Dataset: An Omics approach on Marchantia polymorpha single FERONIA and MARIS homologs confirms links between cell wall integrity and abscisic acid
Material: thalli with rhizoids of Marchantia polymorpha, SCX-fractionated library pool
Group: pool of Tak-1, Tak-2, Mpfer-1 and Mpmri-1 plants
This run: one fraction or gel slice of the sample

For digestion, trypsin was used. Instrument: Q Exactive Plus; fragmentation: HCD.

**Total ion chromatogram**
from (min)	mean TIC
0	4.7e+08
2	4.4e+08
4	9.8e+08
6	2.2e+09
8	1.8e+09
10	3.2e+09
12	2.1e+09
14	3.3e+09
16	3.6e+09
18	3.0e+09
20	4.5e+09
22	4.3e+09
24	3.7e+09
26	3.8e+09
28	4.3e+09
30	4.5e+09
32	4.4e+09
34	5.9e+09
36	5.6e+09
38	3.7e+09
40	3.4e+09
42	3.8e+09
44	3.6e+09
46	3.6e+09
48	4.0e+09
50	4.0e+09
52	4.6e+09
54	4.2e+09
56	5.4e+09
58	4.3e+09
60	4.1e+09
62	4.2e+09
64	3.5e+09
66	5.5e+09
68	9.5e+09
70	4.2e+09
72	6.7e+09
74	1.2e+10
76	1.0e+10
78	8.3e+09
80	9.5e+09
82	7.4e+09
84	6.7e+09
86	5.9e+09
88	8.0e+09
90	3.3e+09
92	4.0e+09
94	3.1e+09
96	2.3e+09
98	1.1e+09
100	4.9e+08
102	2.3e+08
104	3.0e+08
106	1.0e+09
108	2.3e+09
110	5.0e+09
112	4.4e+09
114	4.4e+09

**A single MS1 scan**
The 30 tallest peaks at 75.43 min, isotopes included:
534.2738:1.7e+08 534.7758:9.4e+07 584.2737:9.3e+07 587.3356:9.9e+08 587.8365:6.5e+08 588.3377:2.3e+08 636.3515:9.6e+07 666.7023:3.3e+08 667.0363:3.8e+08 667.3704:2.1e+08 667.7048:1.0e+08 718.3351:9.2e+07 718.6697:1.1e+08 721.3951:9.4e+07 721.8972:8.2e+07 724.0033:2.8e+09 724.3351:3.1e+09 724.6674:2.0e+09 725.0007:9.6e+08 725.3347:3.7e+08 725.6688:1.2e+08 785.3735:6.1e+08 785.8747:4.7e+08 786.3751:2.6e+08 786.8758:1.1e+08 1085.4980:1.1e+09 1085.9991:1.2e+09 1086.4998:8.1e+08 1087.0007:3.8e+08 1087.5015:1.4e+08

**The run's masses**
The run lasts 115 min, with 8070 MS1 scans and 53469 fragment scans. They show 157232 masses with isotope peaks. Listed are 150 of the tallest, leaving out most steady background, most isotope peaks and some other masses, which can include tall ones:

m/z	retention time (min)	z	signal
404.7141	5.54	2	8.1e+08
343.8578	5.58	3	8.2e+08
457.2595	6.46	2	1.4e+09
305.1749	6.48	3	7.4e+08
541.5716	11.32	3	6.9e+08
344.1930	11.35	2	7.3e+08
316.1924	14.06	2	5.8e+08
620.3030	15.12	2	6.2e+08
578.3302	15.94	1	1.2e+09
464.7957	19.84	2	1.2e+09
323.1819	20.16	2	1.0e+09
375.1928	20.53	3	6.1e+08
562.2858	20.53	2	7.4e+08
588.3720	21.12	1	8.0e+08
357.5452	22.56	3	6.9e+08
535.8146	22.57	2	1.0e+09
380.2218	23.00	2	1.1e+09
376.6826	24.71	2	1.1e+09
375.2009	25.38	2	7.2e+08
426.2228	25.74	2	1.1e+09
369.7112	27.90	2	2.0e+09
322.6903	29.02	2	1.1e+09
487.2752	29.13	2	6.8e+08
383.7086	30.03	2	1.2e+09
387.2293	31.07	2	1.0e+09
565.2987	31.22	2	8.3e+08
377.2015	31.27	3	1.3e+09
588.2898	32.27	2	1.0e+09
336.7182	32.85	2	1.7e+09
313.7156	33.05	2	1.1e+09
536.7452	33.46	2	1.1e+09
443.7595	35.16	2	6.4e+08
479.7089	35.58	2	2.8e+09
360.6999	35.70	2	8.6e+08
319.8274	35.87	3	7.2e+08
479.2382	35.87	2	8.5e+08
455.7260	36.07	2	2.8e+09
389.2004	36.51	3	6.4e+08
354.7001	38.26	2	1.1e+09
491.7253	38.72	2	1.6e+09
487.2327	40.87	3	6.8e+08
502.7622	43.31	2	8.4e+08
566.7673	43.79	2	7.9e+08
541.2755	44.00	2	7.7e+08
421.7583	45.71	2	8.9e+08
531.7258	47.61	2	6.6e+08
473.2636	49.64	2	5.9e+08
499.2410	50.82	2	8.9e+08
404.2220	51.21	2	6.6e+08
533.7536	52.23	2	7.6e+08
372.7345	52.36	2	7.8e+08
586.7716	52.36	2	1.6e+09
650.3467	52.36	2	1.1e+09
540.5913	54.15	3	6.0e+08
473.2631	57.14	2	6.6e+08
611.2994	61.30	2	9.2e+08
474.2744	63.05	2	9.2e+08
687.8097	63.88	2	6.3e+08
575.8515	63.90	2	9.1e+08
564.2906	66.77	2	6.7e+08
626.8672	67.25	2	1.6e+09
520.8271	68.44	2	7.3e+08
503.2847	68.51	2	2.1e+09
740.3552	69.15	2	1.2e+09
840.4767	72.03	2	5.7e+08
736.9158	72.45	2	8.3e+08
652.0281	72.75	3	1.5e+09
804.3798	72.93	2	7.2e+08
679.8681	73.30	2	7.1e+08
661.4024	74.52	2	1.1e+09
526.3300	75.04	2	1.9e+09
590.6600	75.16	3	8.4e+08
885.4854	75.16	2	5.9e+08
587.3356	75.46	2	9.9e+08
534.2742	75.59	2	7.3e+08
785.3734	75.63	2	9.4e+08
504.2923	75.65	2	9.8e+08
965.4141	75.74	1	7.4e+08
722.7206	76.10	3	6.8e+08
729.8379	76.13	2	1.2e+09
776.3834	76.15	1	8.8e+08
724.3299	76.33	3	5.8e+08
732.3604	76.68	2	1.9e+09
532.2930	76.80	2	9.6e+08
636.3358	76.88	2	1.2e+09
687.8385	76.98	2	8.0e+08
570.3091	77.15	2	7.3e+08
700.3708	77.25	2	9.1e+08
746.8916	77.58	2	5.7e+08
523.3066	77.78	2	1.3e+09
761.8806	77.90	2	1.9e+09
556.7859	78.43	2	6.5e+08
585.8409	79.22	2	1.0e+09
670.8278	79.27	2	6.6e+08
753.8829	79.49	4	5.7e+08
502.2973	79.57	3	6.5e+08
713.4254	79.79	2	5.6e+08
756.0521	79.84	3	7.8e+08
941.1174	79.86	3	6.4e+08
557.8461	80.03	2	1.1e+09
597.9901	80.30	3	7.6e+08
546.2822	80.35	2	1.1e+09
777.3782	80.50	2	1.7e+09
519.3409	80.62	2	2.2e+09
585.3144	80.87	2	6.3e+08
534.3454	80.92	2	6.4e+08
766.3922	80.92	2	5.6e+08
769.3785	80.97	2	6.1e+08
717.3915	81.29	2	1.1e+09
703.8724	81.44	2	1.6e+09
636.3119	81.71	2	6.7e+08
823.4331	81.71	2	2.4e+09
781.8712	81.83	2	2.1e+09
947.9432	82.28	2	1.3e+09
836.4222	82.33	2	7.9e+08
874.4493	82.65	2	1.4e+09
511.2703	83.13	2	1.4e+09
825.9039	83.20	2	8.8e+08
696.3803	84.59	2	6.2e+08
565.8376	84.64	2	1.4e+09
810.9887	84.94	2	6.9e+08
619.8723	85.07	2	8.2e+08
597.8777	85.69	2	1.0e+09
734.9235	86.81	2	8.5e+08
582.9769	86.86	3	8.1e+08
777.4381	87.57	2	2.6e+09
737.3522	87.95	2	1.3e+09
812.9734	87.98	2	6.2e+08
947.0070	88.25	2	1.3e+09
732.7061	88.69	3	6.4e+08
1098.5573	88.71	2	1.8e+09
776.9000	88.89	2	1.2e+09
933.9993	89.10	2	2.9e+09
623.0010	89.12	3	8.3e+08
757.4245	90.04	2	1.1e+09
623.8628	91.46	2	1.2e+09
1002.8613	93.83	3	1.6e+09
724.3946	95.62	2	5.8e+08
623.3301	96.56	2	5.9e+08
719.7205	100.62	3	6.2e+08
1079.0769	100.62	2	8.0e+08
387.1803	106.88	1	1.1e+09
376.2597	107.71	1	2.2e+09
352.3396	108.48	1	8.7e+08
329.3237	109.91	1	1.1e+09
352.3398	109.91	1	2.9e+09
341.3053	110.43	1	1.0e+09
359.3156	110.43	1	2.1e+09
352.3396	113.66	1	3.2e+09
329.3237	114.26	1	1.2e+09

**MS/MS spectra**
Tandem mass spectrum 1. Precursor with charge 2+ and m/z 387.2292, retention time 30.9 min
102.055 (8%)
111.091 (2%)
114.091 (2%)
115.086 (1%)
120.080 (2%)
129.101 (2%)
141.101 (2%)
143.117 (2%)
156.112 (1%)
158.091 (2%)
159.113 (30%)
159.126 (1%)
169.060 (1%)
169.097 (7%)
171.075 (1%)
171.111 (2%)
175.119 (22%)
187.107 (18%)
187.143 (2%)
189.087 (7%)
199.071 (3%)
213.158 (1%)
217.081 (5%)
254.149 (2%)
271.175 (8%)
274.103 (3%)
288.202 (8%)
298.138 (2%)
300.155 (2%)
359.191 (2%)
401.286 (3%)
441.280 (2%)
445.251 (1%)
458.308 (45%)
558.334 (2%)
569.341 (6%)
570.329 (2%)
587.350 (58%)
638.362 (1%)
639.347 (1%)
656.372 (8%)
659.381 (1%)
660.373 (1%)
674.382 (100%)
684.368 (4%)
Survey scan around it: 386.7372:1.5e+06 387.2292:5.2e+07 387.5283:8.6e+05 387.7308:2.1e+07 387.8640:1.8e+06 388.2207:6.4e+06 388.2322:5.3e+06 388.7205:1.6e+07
Proposed sequence: VSEGIIR
Confidence: 99%
Fragment ions:
674.38	y(6)
587.35	y(5)
458.31	y(4)
159.11	a(2)
175.12	y(1)
187.11	b(2)
271.18	y(2)-NH3
656.37	y(6)-H2O
288.20	y(2)
102.06	Imm-E
189.09	internal-SE-CO
169.10	b(2)-H2O
569.34	y(5)-H2O
217.08	internal-SE
274.10	internal-SEG
401.29	y(3)
199.07	internal-SE-H2O
158.09	y(1)-NH3
298.14	b(3)-H2O
570.33	y(5)-NH3
300.16	internal-EGI
143.12	internal-GI-CO
171.11	internal-GI
441.28	y(4)-NH3

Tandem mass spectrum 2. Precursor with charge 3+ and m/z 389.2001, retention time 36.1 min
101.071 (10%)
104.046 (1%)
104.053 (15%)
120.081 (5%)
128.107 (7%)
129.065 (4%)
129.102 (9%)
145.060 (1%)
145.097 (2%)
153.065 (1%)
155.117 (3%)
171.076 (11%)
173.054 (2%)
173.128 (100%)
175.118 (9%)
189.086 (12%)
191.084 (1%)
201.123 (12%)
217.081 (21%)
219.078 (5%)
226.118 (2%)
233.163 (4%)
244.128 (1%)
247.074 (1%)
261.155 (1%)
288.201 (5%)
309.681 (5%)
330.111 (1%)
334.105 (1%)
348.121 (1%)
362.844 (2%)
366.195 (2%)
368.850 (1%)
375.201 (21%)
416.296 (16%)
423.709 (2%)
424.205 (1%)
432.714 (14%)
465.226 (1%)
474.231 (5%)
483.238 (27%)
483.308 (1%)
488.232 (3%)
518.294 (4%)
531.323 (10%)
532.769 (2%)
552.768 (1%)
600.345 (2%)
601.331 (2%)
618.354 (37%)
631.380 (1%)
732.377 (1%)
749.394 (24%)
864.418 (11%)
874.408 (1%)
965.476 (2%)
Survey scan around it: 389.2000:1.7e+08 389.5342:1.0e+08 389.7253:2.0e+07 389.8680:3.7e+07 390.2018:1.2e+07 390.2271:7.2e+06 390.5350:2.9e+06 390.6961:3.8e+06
Proposed sequence: TVTDMSDKLR
Confidence: 99%
Fragment ions:
173.13	a(2)
618.35	y(5)
483.24	y(8)++
749.39	y(6)
375.20	y(6)++
217.08	internal-TD
416.30	y(3)
104.05	Imm-M
432.71	y(7)++
201.12	b(2)
189.09	internal-TD-CO
864.42	y(7)
531.32	y(4)
175.12	y(1)
288.20	y(2)
474.23	y(8)-H2O++
219.08	internal-MS
309.68	y(5)++
366.20	y(6)-H2O++
532.77	y(9)++
600.35	y(5)-H2O
423.71	y(7)-H2O++
601.33	y(5)-NH3
965.48	y(8)
244.13	internal-DK
334.11	internal-DMS
348.12	internal-TDM
191.08	internal-MS-CO
424.21	y(7)-NH3++
247.07	internal-DM
330.11	internal-TDM-H2O

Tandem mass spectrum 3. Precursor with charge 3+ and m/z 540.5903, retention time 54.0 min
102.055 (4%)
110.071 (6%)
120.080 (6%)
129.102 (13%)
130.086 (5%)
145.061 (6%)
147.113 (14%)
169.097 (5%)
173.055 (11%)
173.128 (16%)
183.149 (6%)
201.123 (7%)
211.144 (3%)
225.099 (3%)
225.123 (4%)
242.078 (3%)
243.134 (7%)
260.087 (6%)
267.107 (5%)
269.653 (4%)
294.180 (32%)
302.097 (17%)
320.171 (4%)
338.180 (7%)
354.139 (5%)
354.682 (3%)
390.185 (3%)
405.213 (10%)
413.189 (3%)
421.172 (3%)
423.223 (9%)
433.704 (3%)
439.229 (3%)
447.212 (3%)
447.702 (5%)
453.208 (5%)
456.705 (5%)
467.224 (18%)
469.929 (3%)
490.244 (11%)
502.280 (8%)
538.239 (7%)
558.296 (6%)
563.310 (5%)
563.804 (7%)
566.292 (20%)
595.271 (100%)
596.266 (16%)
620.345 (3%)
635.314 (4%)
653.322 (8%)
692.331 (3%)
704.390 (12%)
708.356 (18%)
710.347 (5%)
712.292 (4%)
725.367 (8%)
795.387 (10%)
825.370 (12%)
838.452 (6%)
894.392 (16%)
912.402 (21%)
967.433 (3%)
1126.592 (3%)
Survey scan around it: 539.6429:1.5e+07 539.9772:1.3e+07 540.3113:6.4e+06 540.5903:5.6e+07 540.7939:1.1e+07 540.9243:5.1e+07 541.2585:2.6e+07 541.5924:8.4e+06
Proposed sequence: LSHEVSGDSLGDEFK
Confidence: 99%
Fragment ions:
595.27	y(5)
294.18	y(2)
912.40	b(9)
566.29	b(5)
708.36	y(6)
467.22	b(4)
302.10	internal-GDE
894.39	b(9)-H2O
173.13	a(2)
147.11	y(1)
129.10	y(1)-H2O
825.37	b(8)
173.06	internal-GD
795.39	y(7)
405.21	y(3)-H2O
423.22	y(3)
653.32	b(6)
338.18	b(3)
201.12	b(2)
110.07	Imm-H
260.09	internal-SGD
120.08	Imm-F
145.06	internal-SG
456.71	b(9)++
267.11	internal-HE
710.35	b(7)
130.09	y(1)-NH3
354.14	internal-SHE
447.70	b(9)-H2O++
453.21	internal-SHEV
102.06	Imm-E
320.17	b(3)-H2O
635.31	b(6)-H2O
692.33	b(7)-H2O
413.19	b(8)++
354.68	y(6)++
242.08	internal-SGD-H2O
439.23	a(4)
225.10	internal-SH
967.43	y(9)

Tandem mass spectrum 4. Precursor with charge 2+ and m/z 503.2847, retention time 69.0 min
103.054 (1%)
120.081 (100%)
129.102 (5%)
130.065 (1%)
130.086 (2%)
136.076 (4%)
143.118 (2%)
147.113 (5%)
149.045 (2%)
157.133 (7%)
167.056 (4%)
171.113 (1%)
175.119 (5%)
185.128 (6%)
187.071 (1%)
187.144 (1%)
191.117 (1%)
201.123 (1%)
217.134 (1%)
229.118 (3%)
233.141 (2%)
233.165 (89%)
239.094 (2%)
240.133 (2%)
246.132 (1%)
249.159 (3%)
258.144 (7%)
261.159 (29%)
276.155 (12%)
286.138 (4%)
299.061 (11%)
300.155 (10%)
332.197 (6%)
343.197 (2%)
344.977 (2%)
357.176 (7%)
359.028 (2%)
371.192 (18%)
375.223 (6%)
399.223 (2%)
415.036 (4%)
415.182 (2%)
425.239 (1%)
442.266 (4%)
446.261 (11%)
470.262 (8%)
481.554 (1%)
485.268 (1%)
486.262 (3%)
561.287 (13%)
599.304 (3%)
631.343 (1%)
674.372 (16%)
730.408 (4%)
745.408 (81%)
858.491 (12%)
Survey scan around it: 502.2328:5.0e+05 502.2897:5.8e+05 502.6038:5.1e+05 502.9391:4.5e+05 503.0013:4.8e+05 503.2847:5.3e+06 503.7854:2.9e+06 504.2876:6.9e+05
Proposed sequence: FLAIDAVEK
Confidence: 99%
Fragment ions:
120.08	Imm-F
233.17	a(2)
745.41	y(7)
261.16	b(2)
371.19	internal-AIDA
674.37	y(6)
561.29	y(5)
276.16	y(2)
858.49	y(8)
446.26	y(4)
300.16	internal-AID
157.13	internal-LA-CO
258.14	y(2)-H2O
332.20	b(3)
375.22	y(3)
185.13	internal-LA
147.11	y(1)
129.10	y(1)-H2O
730.41	b(7)
286.14	internal-DAV
229.12	internal-ID
415.18	internal-DAVE
130.09	y(1)-NH3
399.22	internal-IDAV
143.12	internal-AV-CO
187.07	internal-DA
631.34	b(6)
171.11	internal-AV
201.12	internal-ID-CO

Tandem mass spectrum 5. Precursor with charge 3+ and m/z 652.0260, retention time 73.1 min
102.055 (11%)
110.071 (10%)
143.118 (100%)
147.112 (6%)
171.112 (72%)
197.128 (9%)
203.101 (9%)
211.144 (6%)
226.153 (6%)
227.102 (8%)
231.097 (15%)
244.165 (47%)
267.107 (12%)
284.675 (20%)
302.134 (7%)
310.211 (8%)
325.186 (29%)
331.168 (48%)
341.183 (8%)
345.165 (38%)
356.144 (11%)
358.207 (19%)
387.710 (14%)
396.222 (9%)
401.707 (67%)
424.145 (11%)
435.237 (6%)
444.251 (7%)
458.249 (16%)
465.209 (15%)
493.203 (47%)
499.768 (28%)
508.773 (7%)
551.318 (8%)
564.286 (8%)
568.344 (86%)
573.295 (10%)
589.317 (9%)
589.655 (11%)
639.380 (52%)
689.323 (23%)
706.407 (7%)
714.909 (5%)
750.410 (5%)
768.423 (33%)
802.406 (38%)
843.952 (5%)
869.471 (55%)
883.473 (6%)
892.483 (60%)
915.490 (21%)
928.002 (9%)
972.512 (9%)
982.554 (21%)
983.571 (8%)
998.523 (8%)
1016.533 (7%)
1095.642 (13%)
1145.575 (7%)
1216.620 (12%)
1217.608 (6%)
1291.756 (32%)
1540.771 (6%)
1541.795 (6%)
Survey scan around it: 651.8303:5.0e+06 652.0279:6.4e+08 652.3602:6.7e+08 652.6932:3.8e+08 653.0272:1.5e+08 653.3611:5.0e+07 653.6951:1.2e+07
Proposed sequence: VAPEEHPVLLTEAPLNPK
Confidence: 99%
Fragment ions:
143.12	a(2)
568.34	y(5)
171.11	b(2)
892.48	y(16)++
869.47	y(8)
639.38	y(6)
493.20	internal-PEEH
244.17	y(2)
768.42	y(7)
1291.76	y(12)
325.19	internal-PLN
689.32	internal-PEEHPV
982.55	y(9)
284.68	y(5)++
358.21	y(3)
231.10	internal-TE
1095.64	y(10)
267.11	internal-EH
356.14	internal-PEE
102.06	Imm-E
110.07	Imm-H
203.10	internal-TE-CO
197.13	internal-PV
972.51	b(9)
396.22	internal-APLN
928.00	y(17)++
341.18	y(3)-NH3
551.32	y(5)-NH3
310.21	internal-PVL
227.10	internal-PE
302.13	internal-TEA
435.24	y(8)++
226.15	y(2)-H2O
883.47	y(16)-H2O++
147.11	y(1)
211.14	internal-PL
750.41	y(7)-H2O
843.95	y(15)++
714.91	y(13)++

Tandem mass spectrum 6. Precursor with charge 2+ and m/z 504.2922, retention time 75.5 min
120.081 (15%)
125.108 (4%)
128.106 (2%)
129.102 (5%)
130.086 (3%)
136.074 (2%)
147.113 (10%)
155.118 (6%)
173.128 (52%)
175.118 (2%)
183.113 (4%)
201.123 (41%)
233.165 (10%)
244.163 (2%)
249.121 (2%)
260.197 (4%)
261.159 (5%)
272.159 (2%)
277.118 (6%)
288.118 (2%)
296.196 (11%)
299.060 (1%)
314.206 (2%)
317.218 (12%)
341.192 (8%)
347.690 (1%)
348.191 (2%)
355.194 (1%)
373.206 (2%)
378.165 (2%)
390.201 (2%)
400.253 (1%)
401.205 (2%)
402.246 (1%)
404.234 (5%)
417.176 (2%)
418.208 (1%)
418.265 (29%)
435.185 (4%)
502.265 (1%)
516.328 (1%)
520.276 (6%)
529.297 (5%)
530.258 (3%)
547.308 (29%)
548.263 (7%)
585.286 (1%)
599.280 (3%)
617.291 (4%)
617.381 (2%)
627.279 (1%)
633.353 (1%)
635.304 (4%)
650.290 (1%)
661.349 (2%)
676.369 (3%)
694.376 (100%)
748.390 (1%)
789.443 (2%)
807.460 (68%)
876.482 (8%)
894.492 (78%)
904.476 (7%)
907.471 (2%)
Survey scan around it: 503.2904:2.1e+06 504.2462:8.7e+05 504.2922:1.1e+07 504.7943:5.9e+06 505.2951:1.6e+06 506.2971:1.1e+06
Proposed sequence: LSIFETGIK
Confidence: 99%
Fragment ions:
694.38	y(6)
894.49	y(8)
807.46	y(7)
173.13	a(2)
201.12	b(2)
547.31	y(5)
418.27	y(4)
120.08	Imm-F
317.22	y(3)
296.20	b(3)-H2O
147.11	y(1)
233.17	internal-IF-CO
876.48	y(8)-H2O
277.12	internal-FE
261.16	internal-IF
129.10	y(1)-H2O
529.30	y(5)-H2O
404.23	y(7)++
183.11	b(2)-H2O
435.19	internal-FETG
260.20	y(2)
130.09	y(1)-NH3
676.37	y(6)-H2O
401.21	internal-ETGI
348.19	internal-SIF
249.12	internal-FE-CO
314.21	b(3)
378.17	internal-FET
390.20	internal-IFE
288.12	internal-ETG
272.16	internal-TGI
789.44	y(7)-H2O
748.39	b(7)
347.69	y(6)++
400.25	y(4)-H2O

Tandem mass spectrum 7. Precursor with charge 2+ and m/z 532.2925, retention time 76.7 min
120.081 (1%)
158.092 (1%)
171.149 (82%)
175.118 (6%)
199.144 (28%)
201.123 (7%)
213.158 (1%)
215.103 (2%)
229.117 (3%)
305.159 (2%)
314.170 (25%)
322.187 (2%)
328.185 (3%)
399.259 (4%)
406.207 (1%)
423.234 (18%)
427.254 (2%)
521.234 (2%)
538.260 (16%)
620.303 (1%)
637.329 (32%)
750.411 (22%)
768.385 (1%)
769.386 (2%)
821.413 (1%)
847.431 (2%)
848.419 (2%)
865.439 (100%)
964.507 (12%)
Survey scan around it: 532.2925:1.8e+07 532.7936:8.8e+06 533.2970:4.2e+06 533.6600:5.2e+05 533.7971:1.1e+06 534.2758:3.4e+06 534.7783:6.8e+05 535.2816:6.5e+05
Proposed sequence: VVDIVDTFR
Confidence: 99%
Fragment ions:
865.44	y(7)
171.15	a(2)
637.33	y(5)
199.14	b(2)
314.17	b(3)
750.41	y(6)
423.23	y(3)
538.26	y(4)
964.51	y(8)
201.12	internal-DI-CO
175.12	y(1)
399.26	a(4)
328.19	internal-VDI
229.12	internal-DI
848.42	y(7)-NH3
215.10	internal-VD
427.25	b(4)
521.23	y(4)-NH3
847.43	y(7)-H2O
322.19	y(2)
305.16	y(2)-NH3
406.21	y(3)-NH3
120.08	Imm-F
620.30	y(5)-NH3
158.09	y(1)-NH3
213.16	internal-IV

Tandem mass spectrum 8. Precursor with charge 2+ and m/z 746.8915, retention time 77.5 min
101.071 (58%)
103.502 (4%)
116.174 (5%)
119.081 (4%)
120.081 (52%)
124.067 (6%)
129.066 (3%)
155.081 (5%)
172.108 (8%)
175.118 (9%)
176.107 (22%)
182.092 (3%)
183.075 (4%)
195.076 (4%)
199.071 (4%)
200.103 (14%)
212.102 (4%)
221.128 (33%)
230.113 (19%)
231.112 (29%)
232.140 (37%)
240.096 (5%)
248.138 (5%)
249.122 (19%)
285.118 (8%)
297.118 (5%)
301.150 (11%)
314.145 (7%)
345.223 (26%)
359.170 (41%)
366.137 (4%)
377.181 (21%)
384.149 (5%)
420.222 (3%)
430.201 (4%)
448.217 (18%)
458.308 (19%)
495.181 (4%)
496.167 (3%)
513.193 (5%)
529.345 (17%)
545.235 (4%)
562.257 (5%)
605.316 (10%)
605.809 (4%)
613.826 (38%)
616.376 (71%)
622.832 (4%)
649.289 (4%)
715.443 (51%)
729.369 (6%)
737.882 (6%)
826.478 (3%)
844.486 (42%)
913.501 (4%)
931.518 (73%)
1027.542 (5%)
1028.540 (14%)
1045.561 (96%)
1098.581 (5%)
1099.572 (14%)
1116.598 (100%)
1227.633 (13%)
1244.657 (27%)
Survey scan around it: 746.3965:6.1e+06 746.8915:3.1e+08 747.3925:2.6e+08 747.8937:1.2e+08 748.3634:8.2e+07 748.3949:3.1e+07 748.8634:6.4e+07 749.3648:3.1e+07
Proposed sequence: FTQANSEVSALLGR
Confidence: 99%
Fragment ions:
1116.60	y(11)
1045.56	y(10)
931.52	y(9)
616.38	y(6)
101.07	Imm-Q
120.08	Imm-F
715.44	y(7)
844.49	y(8)
359.17	b(3)-H2O
613.83	y(12)-H2O++
232.14	y(2)
221.13	a(2)
231.11	b(2)-H2O
1244.66	y(12)
345.22	y(3)
377.18	b(3)
458.31	y(4)
230.11	internal-TQ
249.12	b(2)
448.22	b(4)
529.35	y(5)
200.10	internal-QA
1028.54	y(10)-NH3
1099.57	y(11)-NH3
1227.63	y(12)-NH3
301.15	internal-TQA
175.12	y(1)
172.11	internal-QA-CO
314.15	internal-QAN
737.88	p-H2O++
1027.54	y(10)-H2O
562.26	b(5)
1098.58	y(11)-H2O
212.10	internal-TQ-H2O
913.50	y(9)-H2O
622.83	y(12)++
545.24	b(5)-NH3
649.29	b(6)
420.22	a(4)
826.48	y(8)-H2O

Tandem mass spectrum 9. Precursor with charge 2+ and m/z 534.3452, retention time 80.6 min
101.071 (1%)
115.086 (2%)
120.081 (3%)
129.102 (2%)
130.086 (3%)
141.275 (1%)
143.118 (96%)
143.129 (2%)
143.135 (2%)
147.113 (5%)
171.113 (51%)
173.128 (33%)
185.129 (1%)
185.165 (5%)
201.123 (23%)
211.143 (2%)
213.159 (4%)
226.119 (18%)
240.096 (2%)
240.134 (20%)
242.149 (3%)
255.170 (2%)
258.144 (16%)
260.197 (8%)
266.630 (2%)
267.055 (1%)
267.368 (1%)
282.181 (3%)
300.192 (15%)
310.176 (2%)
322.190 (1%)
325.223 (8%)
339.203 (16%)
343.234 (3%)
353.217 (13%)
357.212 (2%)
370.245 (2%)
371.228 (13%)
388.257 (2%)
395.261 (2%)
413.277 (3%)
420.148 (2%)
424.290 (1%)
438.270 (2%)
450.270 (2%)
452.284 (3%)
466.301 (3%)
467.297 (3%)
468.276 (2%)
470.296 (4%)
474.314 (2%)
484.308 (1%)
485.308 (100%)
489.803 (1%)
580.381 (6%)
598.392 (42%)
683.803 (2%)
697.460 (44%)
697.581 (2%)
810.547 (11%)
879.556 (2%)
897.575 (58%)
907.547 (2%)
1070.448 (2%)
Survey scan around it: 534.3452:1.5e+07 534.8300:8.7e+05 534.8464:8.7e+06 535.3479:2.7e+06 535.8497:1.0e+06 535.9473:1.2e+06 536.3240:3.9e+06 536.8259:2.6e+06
Proposed sequence: AVSLVLPQLK
Confidence: 99%
Fragment ions:
485.31	y(4)
143.12	a(2)
897.58	y(8)
171.11	b(2)
697.46	y(6)
598.39	y(5)
173.13	internal-SL-CO
201.12	internal-SL
240.13	b(3)-H2O
226.12	internal-PQ
258.14	b(3)
339.20	internal-LPQ
300.19	internal-VSL
371.23	b(4)
353.22	b(4)-H2O
810.55	y(7)
260.20	y(2)
147.11	y(1)
185.17	internal-LV-CO
470.30	b(5)
213.16	internal-LV
343.23	a(4)
452.28	b(5)-H2O
413.28	internal-SLVL
282.18	internal-VSL-H2O
242.15	internal-QL
130.09	y(1)-NH3
467.30	y(4)-H2O
438.27	internal-VLPQ
388.26	y(3)
211.14	internal-LP
129.10	y(1)-H2O
370.25	y(3)-H2O
101.07	Imm-Q

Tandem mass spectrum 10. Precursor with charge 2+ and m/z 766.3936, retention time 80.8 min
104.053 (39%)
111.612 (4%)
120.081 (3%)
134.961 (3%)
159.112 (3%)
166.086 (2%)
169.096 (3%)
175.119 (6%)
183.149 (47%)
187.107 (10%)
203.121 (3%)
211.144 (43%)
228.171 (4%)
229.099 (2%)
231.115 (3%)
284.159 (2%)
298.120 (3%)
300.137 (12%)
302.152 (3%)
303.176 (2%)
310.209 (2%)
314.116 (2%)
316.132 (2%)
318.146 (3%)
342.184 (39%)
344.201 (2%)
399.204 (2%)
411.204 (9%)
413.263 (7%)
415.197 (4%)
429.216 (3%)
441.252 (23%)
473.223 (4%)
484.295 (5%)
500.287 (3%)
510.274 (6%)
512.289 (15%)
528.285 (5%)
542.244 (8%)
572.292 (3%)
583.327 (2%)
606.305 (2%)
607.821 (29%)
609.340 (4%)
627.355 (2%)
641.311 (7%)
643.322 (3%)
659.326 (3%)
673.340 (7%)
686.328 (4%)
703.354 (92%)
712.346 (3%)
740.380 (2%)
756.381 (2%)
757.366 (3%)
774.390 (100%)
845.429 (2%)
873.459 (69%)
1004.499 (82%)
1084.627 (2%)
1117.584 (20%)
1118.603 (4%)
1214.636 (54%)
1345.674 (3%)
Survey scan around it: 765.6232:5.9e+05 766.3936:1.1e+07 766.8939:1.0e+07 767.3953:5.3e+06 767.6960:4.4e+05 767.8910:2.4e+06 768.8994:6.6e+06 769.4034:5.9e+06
Proposed sequence: VSMPIMVAPTAMQR
Confidence: 99%
Fragment ions:
774.39	y(7)
703.35	y(6)
1004.50	y(9)
873.46	y(8)
1214.64	y(11)
183.15	internal-PI-CO
211.14	internal-PI
104.05	Imm-M
342.18	internal-MPI
607.82	y(11)++
441.25	internal-PIMV
1117.58	y(10)
512.29	internal-PIMVA
300.14	b(3)-H2O
187.11	b(2)
641.31	b(6)-H2O
673.34	y(12)++
510.27	b(5)-H2O
175.12	y(1)
528.29	b(5)
415.20	b(4)
686.33	y(6)-NH3
473.22	internal-MPIM
609.34	internal-PIMVAP
659.33	b(6)
231.12	internal-MV
757.37	y(7)-NH3
169.10	b(2)-H2O
318.15	b(3)
500.29	a(5)
203.12	internal-MV-CO
298.12	internal-SMP-H2O
1345.67	y(12)
429.22	internal-SMPI
159.11	a(2)
302.15	internal-MVA
740.38	b(7)-H2O
303.18	y(2)
399.20	internal-MVAP
756.38	y(7)-H2O
229.10	internal-MP
606.31	y(5)
316.13	internal-SMP
344.20	internal-IMV

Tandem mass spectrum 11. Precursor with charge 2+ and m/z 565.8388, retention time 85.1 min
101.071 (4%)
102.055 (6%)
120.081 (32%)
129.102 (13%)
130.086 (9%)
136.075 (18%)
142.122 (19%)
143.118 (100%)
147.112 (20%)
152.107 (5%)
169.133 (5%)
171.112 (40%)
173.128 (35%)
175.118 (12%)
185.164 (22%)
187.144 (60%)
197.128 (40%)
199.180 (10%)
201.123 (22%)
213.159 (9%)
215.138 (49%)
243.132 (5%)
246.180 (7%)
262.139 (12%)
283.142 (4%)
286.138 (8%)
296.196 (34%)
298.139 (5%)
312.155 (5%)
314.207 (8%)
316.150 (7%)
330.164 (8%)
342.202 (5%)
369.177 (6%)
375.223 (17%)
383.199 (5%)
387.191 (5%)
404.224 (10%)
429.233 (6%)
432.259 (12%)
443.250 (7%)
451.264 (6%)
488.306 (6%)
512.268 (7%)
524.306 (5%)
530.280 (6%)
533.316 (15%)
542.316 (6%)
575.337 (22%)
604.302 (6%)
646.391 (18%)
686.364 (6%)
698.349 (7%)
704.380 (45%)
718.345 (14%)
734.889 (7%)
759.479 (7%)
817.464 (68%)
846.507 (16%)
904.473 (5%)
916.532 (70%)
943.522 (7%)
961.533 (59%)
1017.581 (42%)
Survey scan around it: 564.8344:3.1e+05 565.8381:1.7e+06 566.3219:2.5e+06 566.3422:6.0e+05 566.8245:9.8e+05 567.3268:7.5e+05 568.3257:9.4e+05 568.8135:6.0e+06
Proposed sequence: ITVIESLLDK
Confidence: 99%
Fragment ions:
916.53	y(8)
817.46	y(7)
187.14	a(2)
215.14	b(2)
704.38	y(6)
1017.58	y(9)
197.13	b(2)-H2O
173.13	internal-TV-CO
296.20	b(3)-H2O
185.16	internal-VI-CO
575.34	y(5)
201.12	internal-TV
147.11	y(1)
375.22	y(3)
129.10	y(1)-H2O
262.14	y(2)
130.09	y(1)-NH3
213.16	internal-VI
314.21	b(3)
330.16	internal-IES
443.25	internal-TVIE
429.23	internal-VIES
488.31	y(4)
102.06	Imm-E
686.36	y(6)-H2O
312.16	internal-IES-H2O
243.13	internal-IE
342.20	internal-VIE
Probable second peptide in the scan: AVDSLLTWVK, charge 2, m/z 566.32; its peaks: b(2) 171.11, y(2) 246.18, b(3) 286.14, y(3) 432.26, y(5) 646.39, y(6) 759.48, y(7) 846.51, y(8) 961.53

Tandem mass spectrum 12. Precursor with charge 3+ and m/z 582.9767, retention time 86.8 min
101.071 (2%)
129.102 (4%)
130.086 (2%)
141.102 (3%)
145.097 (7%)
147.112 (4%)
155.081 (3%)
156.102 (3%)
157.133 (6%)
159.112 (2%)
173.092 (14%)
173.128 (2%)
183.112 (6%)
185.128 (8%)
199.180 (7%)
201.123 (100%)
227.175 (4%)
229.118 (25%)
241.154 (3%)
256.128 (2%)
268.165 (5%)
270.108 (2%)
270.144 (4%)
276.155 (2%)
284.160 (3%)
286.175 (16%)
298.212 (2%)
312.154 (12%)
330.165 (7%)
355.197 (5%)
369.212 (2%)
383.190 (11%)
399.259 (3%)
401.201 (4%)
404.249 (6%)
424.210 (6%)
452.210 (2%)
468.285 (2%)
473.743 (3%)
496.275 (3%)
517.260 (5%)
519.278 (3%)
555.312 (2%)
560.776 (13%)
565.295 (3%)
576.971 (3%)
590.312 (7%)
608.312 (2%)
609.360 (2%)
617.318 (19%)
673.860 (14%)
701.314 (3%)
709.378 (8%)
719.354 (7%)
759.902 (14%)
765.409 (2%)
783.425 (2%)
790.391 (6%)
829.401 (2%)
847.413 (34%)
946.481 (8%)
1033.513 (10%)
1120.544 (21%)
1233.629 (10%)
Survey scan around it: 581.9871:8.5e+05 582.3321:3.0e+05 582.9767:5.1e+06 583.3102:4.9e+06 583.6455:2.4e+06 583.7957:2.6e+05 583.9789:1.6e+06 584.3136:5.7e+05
Proposed sequence: DLTAILSSVGAEADKEK
Confidence: 99%
Fragment ions:
201.12	a(2)
847.41	y(8)
229.12	b(2)
1120.54	y(11)
617.32	y(12)++
286.18	internal-LTA
173.09	internal-TA
673.86	y(13)++
759.90	y(15)++
560.78	y(11)++
312.15	b(3)-H2O
383.19	b(4)-H2O
1033.51	y(10)
1233.63	y(12)
946.48	y(9)
185.13	internal-AI
709.38	y(14)++
330.17	b(3)
145.10	internal-TA-CO
590.31	y(5)
199.18	internal-IL-CO
719.35	y(6)
404.25	y(3)
790.39	y(7)
157.13	internal-AI-CO
424.21	y(8)++
517.26	y(10)++
268.17	internal-LTA-H2O
227.18	internal-IL
129.10	y(1)-H2O
147.11	y(1)
401.20	b(4)
473.74	y(9)++
519.28	y(4)
496.28	b(5)-H2O
399.26	internal-LTAI
155.08	internal-TA-H2O
576.97	p-H2O+++
298.21	internal-AIL
783.43	b(8)-H2O
276.16	y(2)
608.31	y(12)-H2O++
829.40	y(8)-H2O
130.09	y(1)-NH3
609.36	b(6)-H2O

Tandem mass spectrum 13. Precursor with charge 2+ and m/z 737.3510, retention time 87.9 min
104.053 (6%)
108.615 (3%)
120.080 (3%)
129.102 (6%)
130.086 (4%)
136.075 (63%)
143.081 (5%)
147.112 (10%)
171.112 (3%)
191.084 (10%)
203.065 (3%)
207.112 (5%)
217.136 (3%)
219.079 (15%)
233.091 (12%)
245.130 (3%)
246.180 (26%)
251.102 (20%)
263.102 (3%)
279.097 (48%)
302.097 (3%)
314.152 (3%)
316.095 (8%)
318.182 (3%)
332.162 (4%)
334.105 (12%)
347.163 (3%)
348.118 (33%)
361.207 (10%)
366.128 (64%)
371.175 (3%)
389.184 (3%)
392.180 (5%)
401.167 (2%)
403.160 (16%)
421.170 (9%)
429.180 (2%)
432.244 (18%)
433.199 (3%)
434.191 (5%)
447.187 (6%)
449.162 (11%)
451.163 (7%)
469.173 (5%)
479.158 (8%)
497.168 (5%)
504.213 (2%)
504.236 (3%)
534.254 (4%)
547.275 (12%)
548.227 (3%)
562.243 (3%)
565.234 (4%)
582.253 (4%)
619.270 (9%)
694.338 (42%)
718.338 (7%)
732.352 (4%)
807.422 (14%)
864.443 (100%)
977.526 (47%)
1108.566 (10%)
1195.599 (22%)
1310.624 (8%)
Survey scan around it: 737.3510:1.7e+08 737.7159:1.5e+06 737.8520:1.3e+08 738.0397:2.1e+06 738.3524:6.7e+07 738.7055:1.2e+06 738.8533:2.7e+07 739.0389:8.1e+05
Proposed sequence: YDSMLGIFDADVK
Confidence: 99%
Fragment ions:
864.44	y(8)
366.13	b(3)
136.08	Imm-Y
279.10	b(2)
977.53	y(9)
694.34	y(6)
348.12	b(3)-H2O
246.18	y(2)
1195.60	y(11)
251.10	a(2)
432.24	y(4)
219.08	internal-SM
807.42	y(7)
547.28	y(5)
334.11	internal-DSM
449.16	internal-FDAD
191.08	internal-SM-CO
147.11	y(1)
1108.57	y(10)
361.21	y(3)
316.10	internal-DSM-H2O
479.16	b(4)-H2O
1310.62	y(12)
447.19	internal-DSML
104.05	Imm-M
129.10	y(1)-H2O
497.17	b(4)
469.17	a(4)
332.16	internal-SML
130.09	y(1)-NH3
217.14	internal-ML-CO
314.15	internal-SML-H2O
245.13	internal-ML
203.07	internal-DS
389.18	internal-SMLG
120.08	Imm-F
302.10	internal-DAD
263.10	internal-FD
171.11	internal-LG
318.18	internal-GIF
401.17	internal-DADV

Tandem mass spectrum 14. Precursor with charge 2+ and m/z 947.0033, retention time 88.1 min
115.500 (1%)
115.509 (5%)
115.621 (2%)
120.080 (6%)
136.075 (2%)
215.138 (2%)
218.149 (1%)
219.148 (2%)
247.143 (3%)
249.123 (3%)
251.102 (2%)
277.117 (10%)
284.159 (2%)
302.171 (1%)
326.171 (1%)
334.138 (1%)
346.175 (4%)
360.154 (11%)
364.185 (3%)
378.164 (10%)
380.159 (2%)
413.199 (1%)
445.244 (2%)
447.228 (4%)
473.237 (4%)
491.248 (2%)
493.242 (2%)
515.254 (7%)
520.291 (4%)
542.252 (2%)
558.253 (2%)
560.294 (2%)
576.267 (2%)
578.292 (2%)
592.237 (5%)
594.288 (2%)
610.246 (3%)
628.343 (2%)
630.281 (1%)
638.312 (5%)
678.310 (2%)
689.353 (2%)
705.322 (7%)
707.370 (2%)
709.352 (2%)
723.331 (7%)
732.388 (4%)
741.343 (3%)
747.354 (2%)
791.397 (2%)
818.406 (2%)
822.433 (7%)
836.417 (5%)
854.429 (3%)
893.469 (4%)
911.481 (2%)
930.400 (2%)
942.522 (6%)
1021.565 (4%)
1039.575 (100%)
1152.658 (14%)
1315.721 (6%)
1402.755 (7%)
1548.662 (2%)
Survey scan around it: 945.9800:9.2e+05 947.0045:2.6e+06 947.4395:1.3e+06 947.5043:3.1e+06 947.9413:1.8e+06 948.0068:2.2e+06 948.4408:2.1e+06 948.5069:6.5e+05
Proposed sequence: FETLSYLPPLSQDALAK
Confidence: 99%
Fragment ions:
1039.58	y(10)
1152.66	y(11)
360.15	b(3)-H2O
378.16	b(3)
277.12	b(2)
723.33	b(6)-H2O
1402.76	y(13)
120.08	Imm-F
1315.72	y(12)
942.52	y(9)
638.31	internal-PPLSQD
836.42	b(7)-H2O
520.29	y(10)++
346.18	internal-LSY-H2O
1021.57	y(10)-H2O
473.24	b(4)-H2O
732.39	y(7)
364.19	internal-LSY
249.12	a(2)
741.34	b(6)
854.43	b(7)
215.14	internal-TL
491.25	b(4)
251.10	internal-SY
284.16	internal-TLS-H2O
136.08	Imm-Y
302.17	internal-TLS
218.15	y(2)

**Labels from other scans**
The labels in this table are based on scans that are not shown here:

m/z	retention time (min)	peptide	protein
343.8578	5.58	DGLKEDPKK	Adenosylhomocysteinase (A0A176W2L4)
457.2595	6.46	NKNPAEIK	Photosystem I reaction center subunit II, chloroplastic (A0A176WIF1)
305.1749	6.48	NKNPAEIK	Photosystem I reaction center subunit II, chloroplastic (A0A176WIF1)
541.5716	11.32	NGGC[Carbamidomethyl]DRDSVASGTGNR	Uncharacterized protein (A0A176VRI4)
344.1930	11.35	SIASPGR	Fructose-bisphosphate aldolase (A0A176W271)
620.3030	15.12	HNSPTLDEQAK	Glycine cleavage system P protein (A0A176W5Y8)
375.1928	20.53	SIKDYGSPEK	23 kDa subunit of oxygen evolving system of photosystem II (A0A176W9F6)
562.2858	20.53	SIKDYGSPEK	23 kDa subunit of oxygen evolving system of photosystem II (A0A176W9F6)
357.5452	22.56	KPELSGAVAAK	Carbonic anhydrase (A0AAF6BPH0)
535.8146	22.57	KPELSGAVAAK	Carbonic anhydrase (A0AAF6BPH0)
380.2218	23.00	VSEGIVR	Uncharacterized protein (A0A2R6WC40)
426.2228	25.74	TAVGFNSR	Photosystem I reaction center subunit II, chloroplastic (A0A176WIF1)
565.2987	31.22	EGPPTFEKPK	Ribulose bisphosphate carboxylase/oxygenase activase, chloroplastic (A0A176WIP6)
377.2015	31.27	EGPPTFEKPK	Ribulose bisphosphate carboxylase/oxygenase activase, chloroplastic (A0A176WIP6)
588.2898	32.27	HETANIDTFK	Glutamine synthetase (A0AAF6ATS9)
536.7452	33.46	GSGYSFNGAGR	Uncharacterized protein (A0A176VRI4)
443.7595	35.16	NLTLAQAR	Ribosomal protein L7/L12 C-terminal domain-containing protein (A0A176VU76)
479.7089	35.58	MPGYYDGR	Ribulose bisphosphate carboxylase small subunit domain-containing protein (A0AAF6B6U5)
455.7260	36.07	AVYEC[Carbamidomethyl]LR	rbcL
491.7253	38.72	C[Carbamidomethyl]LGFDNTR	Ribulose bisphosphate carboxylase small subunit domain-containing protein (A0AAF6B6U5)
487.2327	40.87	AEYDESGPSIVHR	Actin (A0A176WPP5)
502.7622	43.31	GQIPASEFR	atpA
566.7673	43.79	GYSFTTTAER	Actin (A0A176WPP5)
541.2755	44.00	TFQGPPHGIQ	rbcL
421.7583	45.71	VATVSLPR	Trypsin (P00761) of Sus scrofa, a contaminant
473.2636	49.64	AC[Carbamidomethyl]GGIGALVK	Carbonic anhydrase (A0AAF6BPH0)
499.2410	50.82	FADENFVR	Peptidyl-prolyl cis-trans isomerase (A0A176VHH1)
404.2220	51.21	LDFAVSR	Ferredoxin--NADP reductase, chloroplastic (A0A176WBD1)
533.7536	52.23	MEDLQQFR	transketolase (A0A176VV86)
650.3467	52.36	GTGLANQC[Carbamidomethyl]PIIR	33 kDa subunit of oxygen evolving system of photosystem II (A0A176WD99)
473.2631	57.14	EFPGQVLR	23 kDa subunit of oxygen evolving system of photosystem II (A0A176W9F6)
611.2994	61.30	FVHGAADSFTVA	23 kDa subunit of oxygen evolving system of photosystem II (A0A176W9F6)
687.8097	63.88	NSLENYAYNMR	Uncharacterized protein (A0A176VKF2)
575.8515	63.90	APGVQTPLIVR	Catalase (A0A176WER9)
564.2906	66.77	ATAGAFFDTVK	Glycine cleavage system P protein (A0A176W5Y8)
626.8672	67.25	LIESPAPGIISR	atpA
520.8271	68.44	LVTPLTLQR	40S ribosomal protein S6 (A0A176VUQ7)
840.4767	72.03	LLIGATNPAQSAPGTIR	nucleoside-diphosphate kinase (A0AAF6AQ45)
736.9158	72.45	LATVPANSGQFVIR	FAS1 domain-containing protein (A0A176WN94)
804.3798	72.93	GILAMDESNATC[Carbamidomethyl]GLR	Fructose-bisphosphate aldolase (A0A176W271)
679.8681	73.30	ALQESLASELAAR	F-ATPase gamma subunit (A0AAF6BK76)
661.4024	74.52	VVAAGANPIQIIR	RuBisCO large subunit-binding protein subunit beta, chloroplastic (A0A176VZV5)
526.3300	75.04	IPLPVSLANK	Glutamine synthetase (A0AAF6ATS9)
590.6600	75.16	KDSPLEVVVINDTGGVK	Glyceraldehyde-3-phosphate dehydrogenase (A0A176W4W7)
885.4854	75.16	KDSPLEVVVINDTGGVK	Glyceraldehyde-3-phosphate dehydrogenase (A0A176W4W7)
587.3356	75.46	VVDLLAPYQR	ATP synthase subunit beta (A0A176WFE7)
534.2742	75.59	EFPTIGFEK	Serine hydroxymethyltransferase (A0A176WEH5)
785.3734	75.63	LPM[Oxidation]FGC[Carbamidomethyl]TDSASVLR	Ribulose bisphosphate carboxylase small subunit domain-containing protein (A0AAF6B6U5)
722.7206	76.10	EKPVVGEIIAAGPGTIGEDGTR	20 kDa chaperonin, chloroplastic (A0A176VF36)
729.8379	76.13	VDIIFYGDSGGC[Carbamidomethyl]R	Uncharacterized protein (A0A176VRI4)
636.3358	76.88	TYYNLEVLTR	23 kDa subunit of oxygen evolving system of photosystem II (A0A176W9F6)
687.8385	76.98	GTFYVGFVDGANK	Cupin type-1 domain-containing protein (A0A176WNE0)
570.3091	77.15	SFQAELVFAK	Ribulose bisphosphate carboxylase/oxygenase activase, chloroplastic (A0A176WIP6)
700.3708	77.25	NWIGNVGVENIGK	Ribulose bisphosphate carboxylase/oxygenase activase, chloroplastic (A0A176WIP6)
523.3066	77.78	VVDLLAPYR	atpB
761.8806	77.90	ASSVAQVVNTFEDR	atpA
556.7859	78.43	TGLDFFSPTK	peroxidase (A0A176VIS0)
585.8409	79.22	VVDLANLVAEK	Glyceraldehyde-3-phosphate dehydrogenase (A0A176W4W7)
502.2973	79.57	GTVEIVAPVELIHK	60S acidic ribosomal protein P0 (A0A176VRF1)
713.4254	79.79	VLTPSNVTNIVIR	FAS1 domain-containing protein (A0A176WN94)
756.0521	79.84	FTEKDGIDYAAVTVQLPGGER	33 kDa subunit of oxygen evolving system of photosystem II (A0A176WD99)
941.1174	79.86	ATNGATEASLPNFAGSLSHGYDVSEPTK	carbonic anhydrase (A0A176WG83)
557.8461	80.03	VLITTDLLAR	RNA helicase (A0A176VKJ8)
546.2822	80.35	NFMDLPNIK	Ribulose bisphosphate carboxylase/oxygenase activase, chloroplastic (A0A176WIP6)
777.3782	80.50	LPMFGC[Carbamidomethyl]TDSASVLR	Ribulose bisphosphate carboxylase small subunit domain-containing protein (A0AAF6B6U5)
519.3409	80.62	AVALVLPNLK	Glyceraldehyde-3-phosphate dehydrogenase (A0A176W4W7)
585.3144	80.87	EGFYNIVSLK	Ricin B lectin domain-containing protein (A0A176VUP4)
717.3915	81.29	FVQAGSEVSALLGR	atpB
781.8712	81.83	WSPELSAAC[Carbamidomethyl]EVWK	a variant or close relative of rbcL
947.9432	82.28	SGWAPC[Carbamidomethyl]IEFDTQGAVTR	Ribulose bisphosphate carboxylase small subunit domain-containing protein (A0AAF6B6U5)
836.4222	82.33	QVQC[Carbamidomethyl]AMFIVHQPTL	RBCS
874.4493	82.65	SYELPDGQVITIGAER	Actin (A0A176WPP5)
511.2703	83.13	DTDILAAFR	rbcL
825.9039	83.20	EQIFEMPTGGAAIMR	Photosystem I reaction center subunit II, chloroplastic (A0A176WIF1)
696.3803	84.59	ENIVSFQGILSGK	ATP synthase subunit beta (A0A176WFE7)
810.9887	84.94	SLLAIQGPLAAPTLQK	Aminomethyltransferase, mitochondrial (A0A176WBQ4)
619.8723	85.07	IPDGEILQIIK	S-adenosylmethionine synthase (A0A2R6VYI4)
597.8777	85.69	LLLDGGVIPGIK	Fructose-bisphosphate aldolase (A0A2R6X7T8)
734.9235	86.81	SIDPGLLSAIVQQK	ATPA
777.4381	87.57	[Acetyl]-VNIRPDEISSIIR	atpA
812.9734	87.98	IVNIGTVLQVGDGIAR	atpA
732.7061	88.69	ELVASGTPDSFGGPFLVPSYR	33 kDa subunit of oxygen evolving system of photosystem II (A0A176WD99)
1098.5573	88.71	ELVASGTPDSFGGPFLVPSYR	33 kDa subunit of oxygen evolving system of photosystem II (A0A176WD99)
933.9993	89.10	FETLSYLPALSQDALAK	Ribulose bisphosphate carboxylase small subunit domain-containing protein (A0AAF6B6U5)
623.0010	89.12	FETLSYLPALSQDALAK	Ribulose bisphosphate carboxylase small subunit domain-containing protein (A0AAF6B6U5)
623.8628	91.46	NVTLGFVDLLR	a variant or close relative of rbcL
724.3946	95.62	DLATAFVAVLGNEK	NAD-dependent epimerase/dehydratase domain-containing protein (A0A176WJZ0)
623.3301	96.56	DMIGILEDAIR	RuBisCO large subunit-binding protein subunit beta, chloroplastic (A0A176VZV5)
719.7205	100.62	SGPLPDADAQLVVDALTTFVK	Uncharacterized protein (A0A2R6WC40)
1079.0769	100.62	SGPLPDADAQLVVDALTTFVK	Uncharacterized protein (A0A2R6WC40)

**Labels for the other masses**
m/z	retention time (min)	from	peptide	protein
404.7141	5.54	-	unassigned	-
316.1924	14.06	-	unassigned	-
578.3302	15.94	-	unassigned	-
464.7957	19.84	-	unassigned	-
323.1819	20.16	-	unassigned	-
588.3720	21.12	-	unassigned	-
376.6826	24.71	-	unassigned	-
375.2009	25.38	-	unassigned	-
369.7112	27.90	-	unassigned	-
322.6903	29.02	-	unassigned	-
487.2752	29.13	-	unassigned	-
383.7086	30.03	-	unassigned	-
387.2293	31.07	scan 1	VSEGIIR	a variant or close relative of Uncharacterized protein (A0AAF6B7L0)
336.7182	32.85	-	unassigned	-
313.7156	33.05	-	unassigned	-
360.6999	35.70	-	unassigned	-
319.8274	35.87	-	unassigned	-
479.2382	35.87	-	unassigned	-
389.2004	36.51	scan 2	TVTDMSDKLR	Uncharacterized protein (A0A2R6WC40)
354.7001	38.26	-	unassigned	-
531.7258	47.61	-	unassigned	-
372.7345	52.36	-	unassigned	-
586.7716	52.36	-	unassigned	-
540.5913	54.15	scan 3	LSHEVSGDSLGDEFK	40S ribosomal protein S6 (A0A176VUQ7)
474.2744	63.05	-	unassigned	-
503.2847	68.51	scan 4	FLAIDAVEK	transketolase (A0A176VV86)
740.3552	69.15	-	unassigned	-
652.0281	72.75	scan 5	VAPEEHPVLLTEAPLNPK	Actin (A0A176WPP5)
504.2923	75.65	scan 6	LSIFETGIK	atpB
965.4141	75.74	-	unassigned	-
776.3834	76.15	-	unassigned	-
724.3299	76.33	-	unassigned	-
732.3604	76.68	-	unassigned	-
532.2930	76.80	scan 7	VVDIVDTFR	TCTP domain-containing protein (A0A2R6XB87)
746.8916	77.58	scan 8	FTQANSEVSALLGR	ATP synthase subunit beta (A0A176WFE7)
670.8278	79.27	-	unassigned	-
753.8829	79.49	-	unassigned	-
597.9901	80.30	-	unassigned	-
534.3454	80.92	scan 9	AVSLVLPQLK	Glyceraldehyde-3-phosphate dehydrogenase (A0A176VZ06)
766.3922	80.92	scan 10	VSMPIMVAPTAMQR	(S)-2-hydroxy-acid oxidase (A0AAF6AK88)
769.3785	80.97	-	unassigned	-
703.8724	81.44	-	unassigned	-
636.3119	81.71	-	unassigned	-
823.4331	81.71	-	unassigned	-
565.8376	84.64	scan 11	ITVIESLLDK	Phosphoglycerate kinase (A0A176VXE6)
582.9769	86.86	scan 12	DLTAILSSVGAEADKEK	Uncharacterized protein (A0A176VIV8)
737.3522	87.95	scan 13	YDSMLGIFDADVK	Glyceraldehyde-3-phosphate dehydrogenase (A0A176W4W7)
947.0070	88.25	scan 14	FETLSYLPPLSQDALAK	Ribulose bisphosphate carboxylase small subunit domain-containing protein (A0AAF6B6U5)
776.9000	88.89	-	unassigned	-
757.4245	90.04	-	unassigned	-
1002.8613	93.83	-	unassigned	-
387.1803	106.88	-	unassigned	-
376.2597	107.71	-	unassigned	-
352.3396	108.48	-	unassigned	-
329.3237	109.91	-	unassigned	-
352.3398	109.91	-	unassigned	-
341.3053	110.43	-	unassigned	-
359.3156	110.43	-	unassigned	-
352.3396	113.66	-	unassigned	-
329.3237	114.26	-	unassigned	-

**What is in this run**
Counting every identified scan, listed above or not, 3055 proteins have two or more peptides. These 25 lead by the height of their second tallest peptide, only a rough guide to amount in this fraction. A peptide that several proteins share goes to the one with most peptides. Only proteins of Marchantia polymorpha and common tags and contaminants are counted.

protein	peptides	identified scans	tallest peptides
Ribulose bisphosphate carboxylase large chain (rbcL, P06292)	75	343	3.2e+09 2.8e+09 2.1e+09
Ribulose bisphosphate carboxylase small subunit domain-containing protein (Mp_4g06040, A0AAF6B6U5)	21	137	2.9e+09 2.8e+09 1.7e+09
ATP synthase subunit alpha, chloroplastic (atpA, P06283)	21	72	2.6e+09 1.9e+09 1.6e+09
Actin (AXG93_763s1220, A0A176WPP5)	24	57	1.5e+09 1.4e+09 7.9e+08
Glyceraldehyde-3-phosphate dehydrogenase (AXG93_4577s1050, A0A176W4W7)	22	74	2.2e+09 1.3e+09 1.2e+09
Ribulose bisphosphate carboxylase/oxygenase activase, chloroplastic (AXG93_3242s1460, A0A176WIP6)	32	134	1.3e+09 1.1e+09 9.1e+08
ATP synthase subunit beta, chloroplastic (atpB, P06284)	28	108	1.3e+09 1.1e+09 9.8e+08
Photosystem I reaction center subunit II, chloroplastic (AXG93_3017s1420, A0A176WIF1)	13	37	1.4e+09 1.1e+09 8.8e+08
Uncharacterized protein (AXG93_2193s1040, A0A176VRI4)	8	35	1.2e+09 1.1e+09 6.9e+08
Glutamine synthetase (Mp_1g24330, A0AAF6ATS9)	14	34	1.9e+09 1.0e+09 1.6e+08
23 kDa subunit of oxygen evolving system of photosystem II (AXG93_509s1060, A0A176W9F6)	16	73	1.2e+09 9.2e+08 7.4e+08
Uncharacterized protein (MARPO_0112s0050, A0A2R6WC40)	35	104	1.1e+09 8.0e+08 6.4e+08
33 kDa subunit of oxygen evolving system of photosystem II (AXG93_4295s1910, A0A176WD99)	18	61	1.1e+09 7.8e+08 6.4e+08
isoleucine--tRNA ligase (AXG93_4689s1280, A0A176WLX9)	44	87	1.4e+09 7.7e+08 5.4e+08
transketolase (AXG93_3340s1130, A0A176VV86)	23	81	2.1e+09 7.6e+08 4.9e+08
Fructose-bisphosphate aldolase (AXG93_4542s1060, A0A176W271)	30	82	7.3e+08 7.2e+08 3.4e+08
Glycine cleavage system P protein (AXG93_1062s1130, A0A176W5Y8)	32	65	6.7e+08 6.2e+08 5.1e+08
ATP synthase subunit beta (AXG93_1502s1050, A0A176WFE7)	16	33	9.9e+08 6.2e+08 5.7e+08
40S ribosomal protein S6 (AXG93_4316s1390, A0A176VUQ7)	9	19	7.3e+08 6.0e+08 2.7e+07
Carbonic anhydrase (Mp_6g07320, A0AAF6BPH0)	21	68	1.0e+09 5.9e+08 5.0e+08
RuBisCO large subunit-binding protein subunit beta, chloroplastic (AXG93_3040s1370, A0A176VZV5)	20	48	1.1e+09 5.9e+08 5.0e+08
FAS1 domain-containing protein (AXG93_4587s1020, A0A176WN94)	5	10	8.3e+08 5.6e+08 1.3e+08
ATP synthase subunit alpha, mitochondrial (ATPA, P26854)	25	56	8.5e+08 5.4e+08 3.2e+08
Phosphoglycerate kinase (AXG93_1543s1030, A0A176VXE6)	27	111	1.4e+09 5.2e+08 5.2e+08
S-adenosylmethionine synthase (MARPO_0657s0001, A0A2R6VYI4)	15	26	8.2e+08 5.2e+08 4.3e+08